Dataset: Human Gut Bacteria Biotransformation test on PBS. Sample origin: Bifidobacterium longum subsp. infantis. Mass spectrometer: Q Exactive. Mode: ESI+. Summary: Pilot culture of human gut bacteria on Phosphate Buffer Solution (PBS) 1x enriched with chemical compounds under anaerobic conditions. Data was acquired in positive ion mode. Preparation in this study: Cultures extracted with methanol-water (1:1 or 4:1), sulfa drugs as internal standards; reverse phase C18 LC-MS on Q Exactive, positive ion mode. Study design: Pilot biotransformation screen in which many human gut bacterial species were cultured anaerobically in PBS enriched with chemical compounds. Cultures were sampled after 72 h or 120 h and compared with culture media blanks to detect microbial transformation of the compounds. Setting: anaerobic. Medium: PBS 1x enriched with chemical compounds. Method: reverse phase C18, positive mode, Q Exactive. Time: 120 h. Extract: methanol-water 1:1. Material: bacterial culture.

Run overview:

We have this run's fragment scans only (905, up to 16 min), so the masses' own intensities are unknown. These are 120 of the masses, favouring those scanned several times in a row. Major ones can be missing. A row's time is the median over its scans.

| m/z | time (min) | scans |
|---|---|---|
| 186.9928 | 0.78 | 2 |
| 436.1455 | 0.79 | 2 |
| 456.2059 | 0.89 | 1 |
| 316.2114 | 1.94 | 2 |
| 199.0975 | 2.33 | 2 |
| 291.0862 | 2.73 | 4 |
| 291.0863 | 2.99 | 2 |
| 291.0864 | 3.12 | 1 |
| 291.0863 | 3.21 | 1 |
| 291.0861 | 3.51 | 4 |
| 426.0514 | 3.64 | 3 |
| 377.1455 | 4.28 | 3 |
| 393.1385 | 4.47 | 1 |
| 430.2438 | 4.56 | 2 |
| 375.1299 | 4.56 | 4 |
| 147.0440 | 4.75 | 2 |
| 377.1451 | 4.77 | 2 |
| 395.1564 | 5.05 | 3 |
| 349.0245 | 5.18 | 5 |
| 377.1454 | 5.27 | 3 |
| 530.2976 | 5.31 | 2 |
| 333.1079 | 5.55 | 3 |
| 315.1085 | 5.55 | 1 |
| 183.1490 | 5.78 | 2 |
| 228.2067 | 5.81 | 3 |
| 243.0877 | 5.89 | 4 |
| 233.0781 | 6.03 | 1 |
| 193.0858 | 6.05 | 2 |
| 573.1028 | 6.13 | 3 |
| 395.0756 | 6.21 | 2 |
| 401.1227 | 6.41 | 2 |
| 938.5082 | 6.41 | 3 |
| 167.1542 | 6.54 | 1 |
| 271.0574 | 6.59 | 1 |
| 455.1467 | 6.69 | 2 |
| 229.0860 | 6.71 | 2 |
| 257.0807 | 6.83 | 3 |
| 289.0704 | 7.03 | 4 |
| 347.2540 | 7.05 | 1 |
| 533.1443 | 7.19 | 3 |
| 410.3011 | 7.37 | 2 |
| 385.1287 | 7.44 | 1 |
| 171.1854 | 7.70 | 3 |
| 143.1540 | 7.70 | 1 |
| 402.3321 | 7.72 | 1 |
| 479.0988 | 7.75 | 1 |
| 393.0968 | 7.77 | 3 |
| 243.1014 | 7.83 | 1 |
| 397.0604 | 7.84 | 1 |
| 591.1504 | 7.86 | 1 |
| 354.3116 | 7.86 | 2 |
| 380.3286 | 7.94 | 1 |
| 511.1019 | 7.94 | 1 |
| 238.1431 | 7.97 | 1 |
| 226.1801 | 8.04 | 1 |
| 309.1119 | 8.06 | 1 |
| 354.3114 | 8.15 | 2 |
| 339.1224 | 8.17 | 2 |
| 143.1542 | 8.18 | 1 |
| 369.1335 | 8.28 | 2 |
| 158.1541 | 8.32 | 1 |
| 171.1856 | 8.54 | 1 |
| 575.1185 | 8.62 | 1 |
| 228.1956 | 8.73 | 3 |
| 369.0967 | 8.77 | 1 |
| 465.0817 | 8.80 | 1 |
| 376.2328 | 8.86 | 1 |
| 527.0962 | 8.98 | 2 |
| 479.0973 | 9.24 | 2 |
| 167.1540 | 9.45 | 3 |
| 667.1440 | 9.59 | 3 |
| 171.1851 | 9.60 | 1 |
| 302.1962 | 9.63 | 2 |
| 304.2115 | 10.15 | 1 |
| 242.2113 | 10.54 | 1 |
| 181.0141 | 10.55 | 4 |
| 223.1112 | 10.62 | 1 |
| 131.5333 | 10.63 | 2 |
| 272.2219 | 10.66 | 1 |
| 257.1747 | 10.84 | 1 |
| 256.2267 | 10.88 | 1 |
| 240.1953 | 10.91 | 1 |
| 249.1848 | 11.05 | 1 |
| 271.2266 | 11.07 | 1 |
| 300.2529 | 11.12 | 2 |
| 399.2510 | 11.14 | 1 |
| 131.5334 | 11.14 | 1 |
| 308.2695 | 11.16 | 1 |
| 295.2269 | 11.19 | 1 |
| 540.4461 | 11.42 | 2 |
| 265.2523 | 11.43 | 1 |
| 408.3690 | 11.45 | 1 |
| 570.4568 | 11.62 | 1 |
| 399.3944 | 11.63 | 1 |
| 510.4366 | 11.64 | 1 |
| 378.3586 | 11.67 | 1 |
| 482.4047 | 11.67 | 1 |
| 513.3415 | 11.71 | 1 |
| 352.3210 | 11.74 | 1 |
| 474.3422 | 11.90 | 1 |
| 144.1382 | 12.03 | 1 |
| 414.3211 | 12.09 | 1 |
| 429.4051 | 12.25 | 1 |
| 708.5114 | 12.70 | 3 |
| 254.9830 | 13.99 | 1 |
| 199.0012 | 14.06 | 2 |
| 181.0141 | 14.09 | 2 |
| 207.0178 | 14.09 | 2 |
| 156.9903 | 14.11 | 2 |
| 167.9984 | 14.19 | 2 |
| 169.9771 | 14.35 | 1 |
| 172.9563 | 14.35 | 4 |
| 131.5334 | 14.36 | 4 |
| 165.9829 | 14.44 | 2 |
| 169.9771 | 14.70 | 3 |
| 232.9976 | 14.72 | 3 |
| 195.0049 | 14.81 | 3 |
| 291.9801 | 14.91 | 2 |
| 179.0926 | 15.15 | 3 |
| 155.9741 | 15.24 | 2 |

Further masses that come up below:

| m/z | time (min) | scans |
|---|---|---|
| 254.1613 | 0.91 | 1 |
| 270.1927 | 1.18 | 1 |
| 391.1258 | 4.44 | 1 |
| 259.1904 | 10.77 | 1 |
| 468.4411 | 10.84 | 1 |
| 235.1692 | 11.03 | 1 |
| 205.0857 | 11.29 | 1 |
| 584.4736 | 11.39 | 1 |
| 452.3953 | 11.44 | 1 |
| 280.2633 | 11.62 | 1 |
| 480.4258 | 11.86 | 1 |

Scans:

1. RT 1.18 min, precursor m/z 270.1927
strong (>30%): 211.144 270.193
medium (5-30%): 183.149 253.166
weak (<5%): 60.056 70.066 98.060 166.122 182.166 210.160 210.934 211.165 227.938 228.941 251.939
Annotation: [M+H]+ of C12H23N5O2; a weak lead is cyclo(L-Leu-Arg), CC(C)CC1NC(=O)C(CCCNC(=N)N)NC1=O or something close to it.
Peak assignments: 70.066 C4H8N+; 183.149 C10H19N2O+ (C2H5N3O lost); 211.144 C11H19N2O2+ (CH5N3 lost); 253.166 C12H21N4O2+ (NH3 lost); 270.193 C12H24N5O2+ precursor
Ranked candidates for C12H23N5O2 [M+H]+: cyclo(L-Leu-Arg), CC(C)CC1NC(=O)C(CCCNC(=N)N)NC1=O, p=0.26; CCC(C)C1NC(=O)C(CCCNC(=N)N)NC1=O (in silico), p=0.08; something else, p=0.66

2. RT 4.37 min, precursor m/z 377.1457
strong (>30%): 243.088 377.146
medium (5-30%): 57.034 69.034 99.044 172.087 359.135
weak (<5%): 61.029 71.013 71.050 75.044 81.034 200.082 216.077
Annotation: Riboflavin, C17H20N4O6, [M+H]+, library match (level 2). SMILES Cc1cc2nc3c(=O)[nH]c(=O)nc-3n(CC(O)C(O)C(O)CO)c2cc1C. Compound class: Pteridines and derivatives.
Peak assignments: 57.034 C3H5O+; 61.029 C2H5O2+; 69.034 C4H5O+; 71.013 C3H3O2+; 71.050 C4H7O+; 75.044 C3H7O2+; 81.034 C5H5O+; 99.044 C5H7O2+; 172.087 C10H10N3+; 200.082 C11H10N3O+ (C6H11NO5 lost); 216.077 C11H10N3O2+ (C6H11NO4 lost); 243.088 C12H11N4O2+ (*n1c2nc(=O)[nH]c(=O)c-2nc2cc(C)c(C)cc21); 359.135 C17H19N4O5+ (H2O lost); 377.146 C17H21N4O6+ precursor

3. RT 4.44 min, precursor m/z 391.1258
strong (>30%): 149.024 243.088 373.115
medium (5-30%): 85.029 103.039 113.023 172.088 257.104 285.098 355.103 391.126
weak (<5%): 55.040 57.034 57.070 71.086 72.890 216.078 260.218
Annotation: [M+H]+ of C17H18N4O7; best candidate, uncertain: Cc1cc2nc3c(=O)[nH]c(=O)nc-3n(CC(O)C(O)C(O)C(=O)O)c2cc1C. Class: Pteridines and derivatives.
Peak assignments: 71.086 C5H11+; 85.029 C4H5O2+; 103.039 C4H7O3+; 113.023 C5H5O3+; 149.024 C8H5O3+; 172.088 C10H10N3+; 243.088 C12H11N4O2+ (C5H8O5 lost); 257.104 C13H13N4O2+ (C4H6O5 lost); 285.098 C14H13N4O3+ (C3H6O4 lost); 355.103 C17H15N4O5+ (2 H2O lost); 373.115 C17H17N4O6+ (H2O lost); 391.126 C17H19N4O7+ precursor
Ranked candidates for C17H18N4O7 [M+H]+: Cc1cc2nc3c(=O)[nH]c(=O)nc-3n(CC(O)C(O)C(O)C(=O)O)c2cc1C, p=0.60; something else, p=0.40

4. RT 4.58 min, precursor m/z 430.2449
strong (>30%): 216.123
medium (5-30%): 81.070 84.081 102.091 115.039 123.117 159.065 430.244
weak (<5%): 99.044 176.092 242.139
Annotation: Likely COC(=O)CCC(=O)OCCN1C(C)(C)CC(OC(=O)CCC(=O)OC)CC1(C)C (C21H35NO8, [M+H]+). Class: Carboxylic acids and derivatives.
Peak assignments: 81.070 C6H9+; 84.081 C5H10N+ tetrahydropyridinium (piperidine type); 102.091 C5H12NO+; 115.039 C5H7O3+ (*C(=O)CCC(=O)OC); 123.117 C9H15+; 159.065 C7H11O4+ (*CCOC(=O)CCC(=O)OC); 176.092 C7H14NO4+; 216.123 C10H18NO4+; 430.244 C21H36NO8+ precursor
Ranked candidates for C21H35NO8 [M+H]+: COC(=O)CCC(=O)OCCN1C(C)(C)CC(OC(=O)CCC(=O)OC)CC1(C)C, p=0.78; something else, p=0.22

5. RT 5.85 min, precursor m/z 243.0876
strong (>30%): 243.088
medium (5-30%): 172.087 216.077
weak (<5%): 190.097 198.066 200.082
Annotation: lumichrome, C12H10N4O2, [M+H]+, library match (level 2). SMILES Cc1cc2nc3nc(O)nc(O)c3nc2cc1C. Compound class: Organoheterocyclic compounds > Pteridines and derivatives.
Peak assignments: 172.087 C10H10N3+ (C2HNO2 lost); 198.066 C11H8N3O+ (CH3NO lost); 200.082 C11H10N3O+ (HNCO lost); 216.077 C11H10N3O2+ (HCN lost); 243.088 C12H11N4O2+ precursor

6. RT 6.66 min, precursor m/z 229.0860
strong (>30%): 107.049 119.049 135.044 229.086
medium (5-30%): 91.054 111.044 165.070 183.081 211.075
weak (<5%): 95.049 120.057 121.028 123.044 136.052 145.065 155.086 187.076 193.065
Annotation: Likely O=C1C=C(C=Cc2ccc(O)cc2)C=C(O)C1 (C14H12O3, [M+H]+). Class: Stilbenes.
Peak assignments: 91.054 C7H7+ benzyl/tropylium; 107.049 C7H7O+ (C7H6O2 lost); 111.044 C6H7O2+ (*C1=CC(=O)CC(O)=C1); 119.049 C8H7O+ (*C=Cc1ccc(O)cc1); 135.044 C8H7O2+ (*C=CC1=CC(=O)CC(O)=C1); 145.065 C10H9O+ (C4H4O2 lost); 165.070 C13H9+ (CH2O2 + H2O lost); 183.081 C13H11O+ (CH2O2 lost); 193.065 C14H9O+ (2 H2O lost); 211.075 C14H11O2+ (H2O lost); 229.086 C14H13O3+ precursor
Ranked candidates for C14H12O3 [M+H]+: O=C1C=C(C=Cc2ccc(O)cc2)C=C(O)C1, p=0.75; something else, p=0.25

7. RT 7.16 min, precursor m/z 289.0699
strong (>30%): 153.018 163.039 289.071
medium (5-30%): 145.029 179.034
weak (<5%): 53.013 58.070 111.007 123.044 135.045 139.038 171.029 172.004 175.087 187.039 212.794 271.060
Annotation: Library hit: Eriodictyol; C15H12O6; [M+H]+; O=C1CC(c2ccc(O)c(O)c2)Oc2cc(O)cc(O)c21. Alternative with the same formula: O=C1c2cc(O)cc(O)c2OCC1c1ccc(O)c(O)c1. (Phenylpropanoids and polyketides / Flavonoids).
Peak assignments: 111.007 C5H3O3+ (C10H10O3 lost); 123.044 C7H7O2+ (C8H6O4 lost); 135.045 C8H7O2+ (C7H6O4 lost); 139.038 C7H7O3+ (C8H6O3 lost); 145.029 C9H5O2+ (C6H8O4 lost); 153.018 C7H5O4+ (C8H8O2 lost); 163.039 C9H7O3+ (C6H6O3 lost); 171.029 C7H7O5+ (C8H6O lost); 179.034 C9H7O4+ (C6H6O2 lost); 187.039 C11H7O3+ (C4H6O3 lost); 271.060 C15H11O5+ (H2O lost); 289.071 C15H13O6+ precursor

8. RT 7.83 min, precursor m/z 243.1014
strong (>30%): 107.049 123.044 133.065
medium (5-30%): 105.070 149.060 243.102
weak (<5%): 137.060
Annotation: C15H14O3, seen as [M+H]+. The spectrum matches Equol, Oc1ccc(C2COc3cc(O)ccc3C2)cc1 (MSI level 2). Regioisomers cannot be ruled out by MS2.
Peak assignments: 105.070 C8H9+ (C7H6O3 lost); 107.049 C7H7O+ hydroxybenzyl; 123.044 C7H7O2+ (C8H8O lost); 133.065 C9H9O+ (C6H6O2 lost); 137.060 C8H9O2+ (C7H6O lost); 149.060 C9H9O2+ (*C1COc2cc(O)ccc2C1); 243.102 C15H15O3+ precursor

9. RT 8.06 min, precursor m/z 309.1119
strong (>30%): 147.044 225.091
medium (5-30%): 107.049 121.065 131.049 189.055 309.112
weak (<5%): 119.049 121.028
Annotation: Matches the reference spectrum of Bisdemethoxycurcumin. Formula C19H16O4, ion [M+H]+, structure O=C(C=Cc1ccc(O)cc1)CC(=O)C=Cc1ccc(O)cc1. Alternative with the same formula: 5-hydroxy-1,7-bis(4-hydroxyphenyl)hepta-1,4,6-trien-3-one (O=C(C=Cc1ccc(O)cc1)C=C(O)C=Cc1ccc(O)cc1). Belongs to Diarylheptanoids.
Peak assignments: 107.049 C7H7O+; 119.049 C8H7O+ (C11H10O3 lost); 121.028 C7H5O2+ (C12H12O2 lost); 121.065 C8H9O+ (C11H8O3 lost); 131.049 C9H7O+ (C10H10O3 lost); 147.044 C9H7O2+ (C10H10O2 lost); 189.055 C11H9O3+ (C8H8O lost); 225.091 C15H13O2+ (C4H4O2 lost); 309.112 C19H17O4+ precursor

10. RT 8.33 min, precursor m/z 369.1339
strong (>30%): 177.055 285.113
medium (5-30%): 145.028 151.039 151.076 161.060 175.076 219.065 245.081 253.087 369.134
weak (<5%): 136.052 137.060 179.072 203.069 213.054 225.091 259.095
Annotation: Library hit: curcumin; C21H20O6; [M+H]+; c1c(C=CC(=O)CC(=O)C=Cc2ccc(O)c(OC)c2)ccc(O)c1OC. The spectrum does not separate it from COc1cc(C=CC(=O)C=C(O)C=Cc2ccc(O)c(OC)c2)ccc1O. Class: Phenylpropanoids and polyketides / Diarylheptanoids.
Peak assignments: 137.060 C8H9O2+; 145.028 C9H5O2+; 151.039 C8H7O3+; 151.076 C9H11O2+; 161.060 C10H9O2+; 175.076 C11H11O2+ (C10H10O4 lost); 177.055 C10H9O3+ (C11H12O3 lost); 219.065 C12H11O4+ (C9H10O2 lost); 225.091 C15H13O2+ (C6H8O4 lost); 245.081 C14H13O4+ (C7H8O2 lost); 253.087 C16H13O3+ (C5H8O3 lost); 285.113 C17H17O4+ (C4H4O2 lost); 369.134 C21H21O6+ precursor

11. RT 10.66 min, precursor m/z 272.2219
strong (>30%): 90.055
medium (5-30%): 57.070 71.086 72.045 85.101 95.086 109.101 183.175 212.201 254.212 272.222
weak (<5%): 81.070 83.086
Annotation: Likely 3-(dodecanoylamino)propanoic acid, CCCCCCCCCCCC(=O)NCCC(=O)O or a close isomer (C15H29NO3, [M+H]+).
Peak assignments: 57.070 C4H9+; 71.086 C5H11+; 72.045 C3H6NO+; 85.101 C6H13+ (C9H17NO3 lost); 90.055 C3H8NO2+ (C12H22O lost); 95.086 C7H11+ (C8H19NO3 lost); 109.101 C8H13+ (C7H17NO3 lost); 183.175 C12H23O+ (C3H7NO2 lost); 212.201 C13H26NO+ (C2H4O2 lost); 254.212 C15H28NO2+ (H2O lost); 272.222 C15H30NO3+ precursor

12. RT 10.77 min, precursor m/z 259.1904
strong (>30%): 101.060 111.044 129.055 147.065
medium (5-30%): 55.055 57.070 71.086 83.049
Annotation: Likely Mono(2-ethylhexyl) adipate, CCCCC(CC)COC(=O)CCCCC(=O)O or a close isomer (C14H26O4, [M+H]+). Class: Fatty Acyls.
Peak assignments: 55.055 C4H7+; 57.070 C4H9+; 71.086 C5H11+ (C9H16O4 lost); 83.049 C5H7O+ (C9H20O3 lost); 101.060 C5H9O2+ (C9H18O2 lost); 111.044 C6H7O2+; 129.055 C6H9O3+ (C8H18O lost); 147.065 C6H11O4+ (C8H16 lost)
Ranked candidates for C14H26O4 [M+H]+: Mono(2-ethylhexyl) adipate, CCCCC(CC)COC(=O)CCCCC(=O)O, p=0.40; Diisobutyl adipate, CC(C)COC(=O)CCCCC(=O)OCC(C)C, p=0.04; something else, p=0.56

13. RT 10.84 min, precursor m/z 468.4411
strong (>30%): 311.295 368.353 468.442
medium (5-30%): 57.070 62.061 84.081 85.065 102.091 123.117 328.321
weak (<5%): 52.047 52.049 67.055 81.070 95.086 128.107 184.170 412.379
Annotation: Likely CCCCCCCCCCCCCCCCCC(=O)OCCN1C(C)(C)CC(O)CC1(C)C or a close isomer (C29H57NO3, [M+H]+). Class: Fatty Acyls.
Peak assignments: 57.070 C4H9+; 62.061 C2H8NO+; 81.070 C6H9+; 84.081 C5H10N+; 85.065 C5H9O+; 102.091 C5H12NO+; 123.117 C9H15+; 311.295 C20H39O2+ (C9H19NO lost); 328.321 C20H42NO2+ (C9H16O lost); 368.353 C23H46NO2+ (C6H12O lost); 468.442 C29H58NO3+ precursor

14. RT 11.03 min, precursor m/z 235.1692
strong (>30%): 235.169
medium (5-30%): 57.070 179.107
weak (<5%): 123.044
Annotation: Likely 3,5-Ditert-butyl-4-hydroxybenzaldehyde, CC(C)(C)c1cc(C=O)cc(C(C)(C)C)c1O (C15H22O2, [M+H]+).
Peak assignments: 57.070 C4H9+ (*C(C)(C)C); 123.044 C7H7O2+ (C8H16 lost); 179.107 C11H15O2+ (*c1cc(C=O)cc(C(C)(C)C)c1O); 235.169 C15H23O2+ precursor
Ranked candidates for C15H22O2 [M+H]+: 3,5-Ditert-butyl-4-hydroxybenzaldehyde, CC(C)(C)c1cc(C=O)cc(C(C)(C)C)c1O, p=0.88; 3,5-Di-tert-butylsalicylaldehyde, CC(C)(C)c1cc(C=O)c(O)c(C(C)(C)C)c1, p=0.06; something else, p=0.06

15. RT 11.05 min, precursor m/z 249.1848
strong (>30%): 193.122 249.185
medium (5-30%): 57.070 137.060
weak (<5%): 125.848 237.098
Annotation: Likely 3',5'-Bis(tert-butyl)-4'-hydroxyacetophenone, CC(=O)c1cc(C(C)(C)C)c(O)c(C(C)(C)C)c1 (C16H24O2, [M+H]+).
Peak assignments: 57.070 C4H9+ (*C(C)(C)C); 137.060 C8H9O2+ (C8H16 lost); 193.122 C12H17O2+ (*c1cc(C(C)=O)cc(C(C)(C)C)c1O); 249.185 C16H25O2+ precursor
Ranked candidates for C16H24O2 [M+H]+: 3',5'-Bis(tert-butyl)-4'-hydroxyacetophenone, CC(=O)c1cc(C(C)(C)C)c(O)c(C(C)(C)C)c1, p=0.76; 1-(3,5-ditert-butyl-2-hydroxyphenyl)ethanone, CC(=O)c1cc(C(C)(C)C)cc(C(C)(C)C)c1O, p=0.03; 7-tert-butyl-2,2,8-trimethyl-3,4-dihydrochromen-6-ol, Cc1c2c(cc(O)c1C(C)(C)C)CCC(C)(C)O2, p=0.03; something else, p=0.18

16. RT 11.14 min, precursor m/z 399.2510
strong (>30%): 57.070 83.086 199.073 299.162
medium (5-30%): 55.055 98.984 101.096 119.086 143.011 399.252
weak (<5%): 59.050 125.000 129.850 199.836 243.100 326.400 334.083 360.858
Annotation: Tri(butoxyethyl)phosphate, CCCCOCCOP(=O)(OCCOCCCC)OCCOCCCC; C18H39O7P, [M+H]+. No standard was run. Class: Organic phosphoric acids and derivatives.
Peak assignments: 55.055 C4H7+; 57.070 C4H9+ (*CCCC); 59.050 C3H7O+; 83.086 C6H11+; 98.984 H4O4P+; 101.096 C6H13O+ (*CCOCCCC); 119.086 C9H11+; 125.000 C2H6O4P+; 143.011 C2H8O5P+; 199.073 C6H16O5P+; 299.162 C12H28O6P+ (*OP(=O)(OCCOCCCC)OCCOCCCC); 399.252 C18H40O7P+ precursor
Ranked candidates for C18H39O7P [M+H]+: Tri(butoxyethyl)phosphate, CCCCOCCOP(=O)(OCCOCCCC)OCCOCCCC, p=0.97; something else, p=0.03

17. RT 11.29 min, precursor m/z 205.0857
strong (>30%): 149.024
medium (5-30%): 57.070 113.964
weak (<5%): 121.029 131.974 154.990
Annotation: Likely Monobutyl phthalate, CCCCOC(=O)c1ccccc1C(=O)O (C12H14O4, [M+H-H2O]+).
Peak assignments: 57.070 C4H9+ (*CCCC); 149.024 C8H5O3+ (*C(=O)c1ccccc1C(=O)O)
Ranked candidates for C12H14O4 [M+H-H2O]+: Monobutyl phthalate, CCCCOC(=O)c1ccccc1C(=O)O, p=0.73; something else, p=0.27

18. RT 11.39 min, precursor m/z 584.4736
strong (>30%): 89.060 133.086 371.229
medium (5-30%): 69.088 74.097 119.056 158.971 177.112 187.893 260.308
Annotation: [M+NH4]+ of C30H62O9; a weak lead is CCCCCCCCCCCCCCOCCOCCOCCOCCOCCOCCOCCOCCO or something close to it. Class: Organooxygen compounds.
Peak assignments: 89.060 C4H9O2+; 133.086 C6H13O3+; 177.112 C8H17O4+

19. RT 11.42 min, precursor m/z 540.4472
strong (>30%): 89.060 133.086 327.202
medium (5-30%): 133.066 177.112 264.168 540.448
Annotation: [M+NH4]+ of C28H58O8; a weak lead is CCCCCCCCCCCCCCOCCOCCOCCOCCOCCOCCOCCO or something close to it. Class: Organooxygen compounds.
Peak assignments: 327.202 C14H31O8+; 540.448 C28H62NO8+ precursor

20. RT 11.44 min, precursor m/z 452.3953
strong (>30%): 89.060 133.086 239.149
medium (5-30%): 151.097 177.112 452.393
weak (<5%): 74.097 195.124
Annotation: Likely CCCCCCCCCCCCCCOCCOCCOCCOCCOCCO or a close isomer (C24H50O6, [M+NH4]+). Class: Organooxygen compounds.
Peak assignments: 151.097 C6H15O4+; 195.124 C8H19O5+; 239.149 C10H23O6+; 452.393 C24H54NO6+ precursor

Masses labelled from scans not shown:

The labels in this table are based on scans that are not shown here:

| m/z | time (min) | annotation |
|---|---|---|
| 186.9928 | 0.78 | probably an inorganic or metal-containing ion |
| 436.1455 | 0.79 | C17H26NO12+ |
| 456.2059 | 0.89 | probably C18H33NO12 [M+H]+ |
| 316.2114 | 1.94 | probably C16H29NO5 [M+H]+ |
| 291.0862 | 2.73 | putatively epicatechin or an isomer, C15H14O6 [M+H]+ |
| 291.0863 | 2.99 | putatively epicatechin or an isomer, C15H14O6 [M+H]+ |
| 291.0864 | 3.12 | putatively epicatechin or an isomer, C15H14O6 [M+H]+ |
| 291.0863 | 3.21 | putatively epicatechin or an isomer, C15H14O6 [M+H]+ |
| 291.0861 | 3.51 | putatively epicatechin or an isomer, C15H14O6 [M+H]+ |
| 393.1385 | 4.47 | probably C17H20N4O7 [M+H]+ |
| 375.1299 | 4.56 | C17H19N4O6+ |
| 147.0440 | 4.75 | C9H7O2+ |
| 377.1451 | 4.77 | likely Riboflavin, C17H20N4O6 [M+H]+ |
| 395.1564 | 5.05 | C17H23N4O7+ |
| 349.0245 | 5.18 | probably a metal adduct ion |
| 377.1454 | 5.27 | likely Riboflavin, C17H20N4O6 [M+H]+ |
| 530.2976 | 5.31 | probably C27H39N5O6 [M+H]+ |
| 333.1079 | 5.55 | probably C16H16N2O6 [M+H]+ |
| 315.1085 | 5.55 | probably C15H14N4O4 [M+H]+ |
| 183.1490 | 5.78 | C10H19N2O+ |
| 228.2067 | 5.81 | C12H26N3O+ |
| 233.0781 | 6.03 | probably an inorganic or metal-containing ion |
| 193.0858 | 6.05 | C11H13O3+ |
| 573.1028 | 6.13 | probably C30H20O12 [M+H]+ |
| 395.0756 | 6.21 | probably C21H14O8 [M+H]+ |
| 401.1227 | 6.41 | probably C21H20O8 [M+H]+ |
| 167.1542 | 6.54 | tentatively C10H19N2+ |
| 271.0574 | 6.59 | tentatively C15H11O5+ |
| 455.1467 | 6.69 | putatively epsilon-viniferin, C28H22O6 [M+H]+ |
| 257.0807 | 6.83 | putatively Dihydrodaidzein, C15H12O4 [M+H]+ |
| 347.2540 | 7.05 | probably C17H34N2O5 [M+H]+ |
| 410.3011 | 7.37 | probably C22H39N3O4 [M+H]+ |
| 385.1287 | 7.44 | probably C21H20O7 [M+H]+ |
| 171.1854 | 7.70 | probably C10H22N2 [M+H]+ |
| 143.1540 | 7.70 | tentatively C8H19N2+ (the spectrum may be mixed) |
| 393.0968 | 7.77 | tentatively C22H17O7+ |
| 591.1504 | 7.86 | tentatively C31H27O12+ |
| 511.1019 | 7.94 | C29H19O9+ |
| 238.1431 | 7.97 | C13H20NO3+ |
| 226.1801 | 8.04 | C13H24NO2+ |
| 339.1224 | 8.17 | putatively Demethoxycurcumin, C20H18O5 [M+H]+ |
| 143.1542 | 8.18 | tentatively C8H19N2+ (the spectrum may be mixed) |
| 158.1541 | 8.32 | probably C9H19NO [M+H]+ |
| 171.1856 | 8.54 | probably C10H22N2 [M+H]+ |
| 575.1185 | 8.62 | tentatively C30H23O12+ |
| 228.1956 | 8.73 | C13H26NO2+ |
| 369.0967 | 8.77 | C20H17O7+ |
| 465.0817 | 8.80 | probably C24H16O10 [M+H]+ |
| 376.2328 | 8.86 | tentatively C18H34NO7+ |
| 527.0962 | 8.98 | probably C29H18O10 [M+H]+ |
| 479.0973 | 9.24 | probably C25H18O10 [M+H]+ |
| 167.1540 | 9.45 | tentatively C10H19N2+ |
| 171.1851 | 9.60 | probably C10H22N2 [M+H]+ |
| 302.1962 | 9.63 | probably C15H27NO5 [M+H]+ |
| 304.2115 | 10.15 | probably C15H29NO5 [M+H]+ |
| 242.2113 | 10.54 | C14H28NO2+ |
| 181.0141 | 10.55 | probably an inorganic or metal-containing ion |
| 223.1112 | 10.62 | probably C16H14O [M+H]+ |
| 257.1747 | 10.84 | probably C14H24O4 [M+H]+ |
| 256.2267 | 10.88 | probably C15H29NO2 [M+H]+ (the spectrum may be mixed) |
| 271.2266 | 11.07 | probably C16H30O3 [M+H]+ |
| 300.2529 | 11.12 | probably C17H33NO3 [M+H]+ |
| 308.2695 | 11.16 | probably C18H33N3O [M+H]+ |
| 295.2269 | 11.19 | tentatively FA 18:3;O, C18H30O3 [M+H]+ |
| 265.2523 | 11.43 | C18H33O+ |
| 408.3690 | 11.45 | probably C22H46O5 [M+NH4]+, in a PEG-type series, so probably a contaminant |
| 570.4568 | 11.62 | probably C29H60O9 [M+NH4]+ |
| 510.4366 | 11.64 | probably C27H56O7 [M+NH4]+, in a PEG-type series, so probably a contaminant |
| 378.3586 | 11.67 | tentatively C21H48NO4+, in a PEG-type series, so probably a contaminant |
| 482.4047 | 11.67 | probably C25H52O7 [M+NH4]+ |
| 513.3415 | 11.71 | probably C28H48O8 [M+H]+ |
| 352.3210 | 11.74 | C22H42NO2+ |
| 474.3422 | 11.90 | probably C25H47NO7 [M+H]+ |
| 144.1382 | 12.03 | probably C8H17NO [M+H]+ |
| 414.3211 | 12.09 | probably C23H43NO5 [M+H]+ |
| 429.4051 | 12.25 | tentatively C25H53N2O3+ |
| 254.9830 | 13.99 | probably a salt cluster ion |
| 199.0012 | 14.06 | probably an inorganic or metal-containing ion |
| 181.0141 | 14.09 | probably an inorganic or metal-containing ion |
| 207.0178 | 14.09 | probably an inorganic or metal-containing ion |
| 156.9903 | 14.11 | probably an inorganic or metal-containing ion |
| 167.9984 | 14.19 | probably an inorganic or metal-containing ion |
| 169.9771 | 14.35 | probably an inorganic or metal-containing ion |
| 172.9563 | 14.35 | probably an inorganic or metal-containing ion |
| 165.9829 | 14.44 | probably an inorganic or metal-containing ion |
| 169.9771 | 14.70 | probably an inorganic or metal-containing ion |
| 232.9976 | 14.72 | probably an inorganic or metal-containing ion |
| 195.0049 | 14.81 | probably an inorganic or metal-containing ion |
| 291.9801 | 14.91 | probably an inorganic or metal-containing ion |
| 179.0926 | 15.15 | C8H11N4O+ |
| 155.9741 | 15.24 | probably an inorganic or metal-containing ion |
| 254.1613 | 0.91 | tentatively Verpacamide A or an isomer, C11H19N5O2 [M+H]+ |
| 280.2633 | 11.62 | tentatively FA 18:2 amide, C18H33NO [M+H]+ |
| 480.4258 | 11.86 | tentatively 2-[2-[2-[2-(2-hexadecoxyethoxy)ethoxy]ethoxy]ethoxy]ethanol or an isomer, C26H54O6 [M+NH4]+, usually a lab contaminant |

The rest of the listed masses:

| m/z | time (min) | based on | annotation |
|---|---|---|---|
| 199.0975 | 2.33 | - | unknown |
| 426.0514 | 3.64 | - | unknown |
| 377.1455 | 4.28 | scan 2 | putatively Riboflavin, C17H20N4O6 [M+H]+ |
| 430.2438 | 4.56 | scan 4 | likely COC(=O)CCC(=O)OCCN1C(C)(C)CC(OC(=O)CCC(=O)OC)CC1(C)C, C21H35NO8 [M+H]+, usually a lab contaminant |
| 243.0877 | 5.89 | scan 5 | putatively lumichrome, C12H10N4O2 [M+H]+ |
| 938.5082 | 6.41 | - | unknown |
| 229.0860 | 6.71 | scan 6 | likely O=C1C=C(C=Cc2ccc(O)cc2)C=C(O)C1, C14H12O3 [M+H]+ |
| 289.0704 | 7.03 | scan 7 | putatively Eriodictyol or an isomer, C15H12O6 [M+H]+ |
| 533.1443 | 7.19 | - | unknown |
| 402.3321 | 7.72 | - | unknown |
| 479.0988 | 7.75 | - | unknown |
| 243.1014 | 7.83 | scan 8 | putatively Equol, C15H14O3 [M+H]+ |
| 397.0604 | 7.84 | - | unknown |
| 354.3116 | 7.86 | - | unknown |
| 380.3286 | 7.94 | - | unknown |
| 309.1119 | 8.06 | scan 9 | putatively Bisdemethoxycurcumin or an isomer, C19H16O4 [M+H]+ |
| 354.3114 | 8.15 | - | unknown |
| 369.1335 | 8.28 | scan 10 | putatively curcumin or an isomer, C21H20O6 [M+H]+ |
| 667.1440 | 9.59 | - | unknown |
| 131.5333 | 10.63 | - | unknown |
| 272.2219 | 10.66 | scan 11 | likely 3-(dodecanoylamino)propanoic acid or an isomer, C15H29NO3 [M+H]+ |
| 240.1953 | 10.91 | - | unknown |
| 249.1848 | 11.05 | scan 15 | likely 3',5'-Bis(tert-butyl)-4'-hydroxyacetophenone, C16H24O2 [M+H]+, usually a lab contaminant |
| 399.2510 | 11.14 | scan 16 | Tri(butoxyethyl)phosphate, C18H39O7P [M+H]+, usually a lab contaminant |
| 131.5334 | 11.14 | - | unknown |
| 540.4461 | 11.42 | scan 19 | tentatively CCCCCCCCCCCCCCOCCOCCOCCOCCOCCOCCOCCO or an isomer, C28H58O8 [M+NH4]+, usually a lab contaminant |
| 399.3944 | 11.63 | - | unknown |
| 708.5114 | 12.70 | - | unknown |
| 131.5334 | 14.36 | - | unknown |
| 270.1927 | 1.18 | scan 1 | tentatively cyclo(L-Leu-Arg) or an isomer, C12H23N5O2 [M+H]+ |
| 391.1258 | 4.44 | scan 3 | tentatively Cc1cc2nc3c(=O)[nH]c(=O)nc-3n(CC(O)C(O)C(O)C(=O)O)c2cc1C, C17H18N4O7 [M+H]+ |
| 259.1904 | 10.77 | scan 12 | likely Mono(2-ethylhexyl) adipate or an isomer, C14H26O4 [M+H]+, usually a lab contaminant |
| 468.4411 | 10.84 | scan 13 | likely CCCCCCCCCCCCCCCCCC(=O)OCCN1C(C)(C)CC(O)CC1(C)C or an isomer, C29H57NO3 [M+H]+, usually a lab contaminant |
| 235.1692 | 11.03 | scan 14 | likely 3,5-Ditert-butyl-4-hydroxybenzaldehyde, C15H22O2 [M+H]+, usually a lab contaminant |
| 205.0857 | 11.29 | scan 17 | likely Monobutyl phthalate, C12H14O4 [M+H-H2O]+, usually a lab contaminant |
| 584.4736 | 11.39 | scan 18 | tentatively CCCCCCCCCCCCCCOCCOCCOCCOCCOCCOCCOCCOCCO or an isomer, C30H62O9 [M+NH4]+, usually a lab contaminant |
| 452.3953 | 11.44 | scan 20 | likely CCCCCCCCCCCCCCOCCOCCOCCOCCOCCO or an isomer, C24H50O6 [M+NH4]+, usually a lab contaminant |

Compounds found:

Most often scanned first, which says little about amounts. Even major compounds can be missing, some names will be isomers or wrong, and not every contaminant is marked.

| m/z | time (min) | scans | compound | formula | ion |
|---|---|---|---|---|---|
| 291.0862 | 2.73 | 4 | putatively epicatechin or an isomer | C15H14O6 | [M+H]+ |
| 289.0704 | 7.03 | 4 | putatively Eriodictyol or an isomer | C15H12O6 | [M+H]+ |
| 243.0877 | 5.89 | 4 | putatively lumichrome | C12H10N4O2 | [M+H]+ |
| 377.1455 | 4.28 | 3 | putatively Riboflavin | C17H20N4O6 | [M+H]+ |
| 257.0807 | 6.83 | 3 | putatively Dihydrodaidzein | C15H12O4 | [M+H]+ |
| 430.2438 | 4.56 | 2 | likely COC(=O)CCC(=O)OCCN1C(C)(C)CC(OC(=O)CCC(=O)OC)CC1(C)C, usually a lab contaminant | C21H35NO8 | [M+H]+ |
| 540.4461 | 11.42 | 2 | tentatively CCCCCCCCCCCCCCOCCOCCOCCOCCOCCOCCOCCO or an isomer, usually a lab contaminant | C28H58O8 | [M+NH4]+ |
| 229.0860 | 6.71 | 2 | likely O=C1C=C(C=Cc2ccc(O)cc2)C=C(O)C1 | C14H12O3 | [M+H]+ |
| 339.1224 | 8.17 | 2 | putatively Demethoxycurcumin | C20H18O5 | [M+H]+ |
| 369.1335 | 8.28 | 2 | putatively curcumin or an isomer | C21H20O6 | [M+H]+ |
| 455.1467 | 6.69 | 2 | putatively epsilon-viniferin | C28H22O6 | [M+H]+ |
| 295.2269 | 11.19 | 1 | tentatively FA 18:3;O | C18H30O3 | [M+H]+ |
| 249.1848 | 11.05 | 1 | likely 3',5'-Bis(tert-butyl)-4'-hydroxyacetophenone, usually a lab contaminant | C16H24O2 | [M+H]+ |
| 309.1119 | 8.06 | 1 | putatively Bisdemethoxycurcumin or an isomer | C19H16O4 | [M+H]+ |
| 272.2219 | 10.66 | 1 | likely 3-(dodecanoylamino)propanoic acid or an isomer | C15H29NO3 | [M+H]+ |
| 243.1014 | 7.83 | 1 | putatively Equol | C15H14O3 | [M+H]+ |
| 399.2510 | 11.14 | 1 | Tri(butoxyethyl)phosphate, usually a lab contaminant | C18H39O7P | [M+H]+ |
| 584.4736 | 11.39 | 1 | tentatively CCCCCCCCCCCCCCOCCOCCOCCOCCOCCOCCOCCOCCO or an isomer, usually a lab contaminant | C30H62O9 | [M+NH4]+ |
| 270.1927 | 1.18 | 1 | tentatively cyclo(L-Leu-Arg) or an isomer | C12H23N5O2 | [M+H]+ |
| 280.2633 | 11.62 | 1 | tentatively FA 18:2 amide | C18H33NO | [M+H]+ |
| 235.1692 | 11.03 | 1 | likely 3,5-Ditert-butyl-4-hydroxybenzaldehyde, usually a lab contaminant | C15H22O2 | [M+H]+ |
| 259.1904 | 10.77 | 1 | likely Mono(2-ethylhexyl) adipate or an isomer, usually a lab contaminant | C14H26O4 | [M+H]+ |
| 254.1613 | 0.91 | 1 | tentatively Verpacamide A or an isomer | C11H19N5O2 | [M+H]+ |
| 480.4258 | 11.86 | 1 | tentatively 2-[2-[2-[2-(2-hexadecoxyethoxy)ethoxy]ethoxy]ethoxy]ethanol or an isomer, usually a lab contaminant | C26H54O6 | [M+NH4]+ |
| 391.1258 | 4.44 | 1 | tentatively Cc1cc2nc3c(=O)[nH]c(=O)nc-3n(CC(O)C(O)C(O)C(=O)O)c2cc1C | C17H18N4O7 | [M+H]+ |
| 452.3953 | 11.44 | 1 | likely CCCCCCCCCCCCCCOCCOCCOCCOCCOCCO or an isomer, usually a lab contaminant | C24H50O6 | [M+NH4]+ |
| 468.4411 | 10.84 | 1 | likely CCCCCCCCCCCCCCCCCC(=O)OCCN1C(C)(C)CC(O)CC1(C)C or an isomer, usually a lab contaminant | C29H57NO3 | [M+H]+ |
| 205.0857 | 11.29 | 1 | likely Monobutyl phthalate, usually a lab contaminant | C12H14O4 | [M+H-H2O]+ |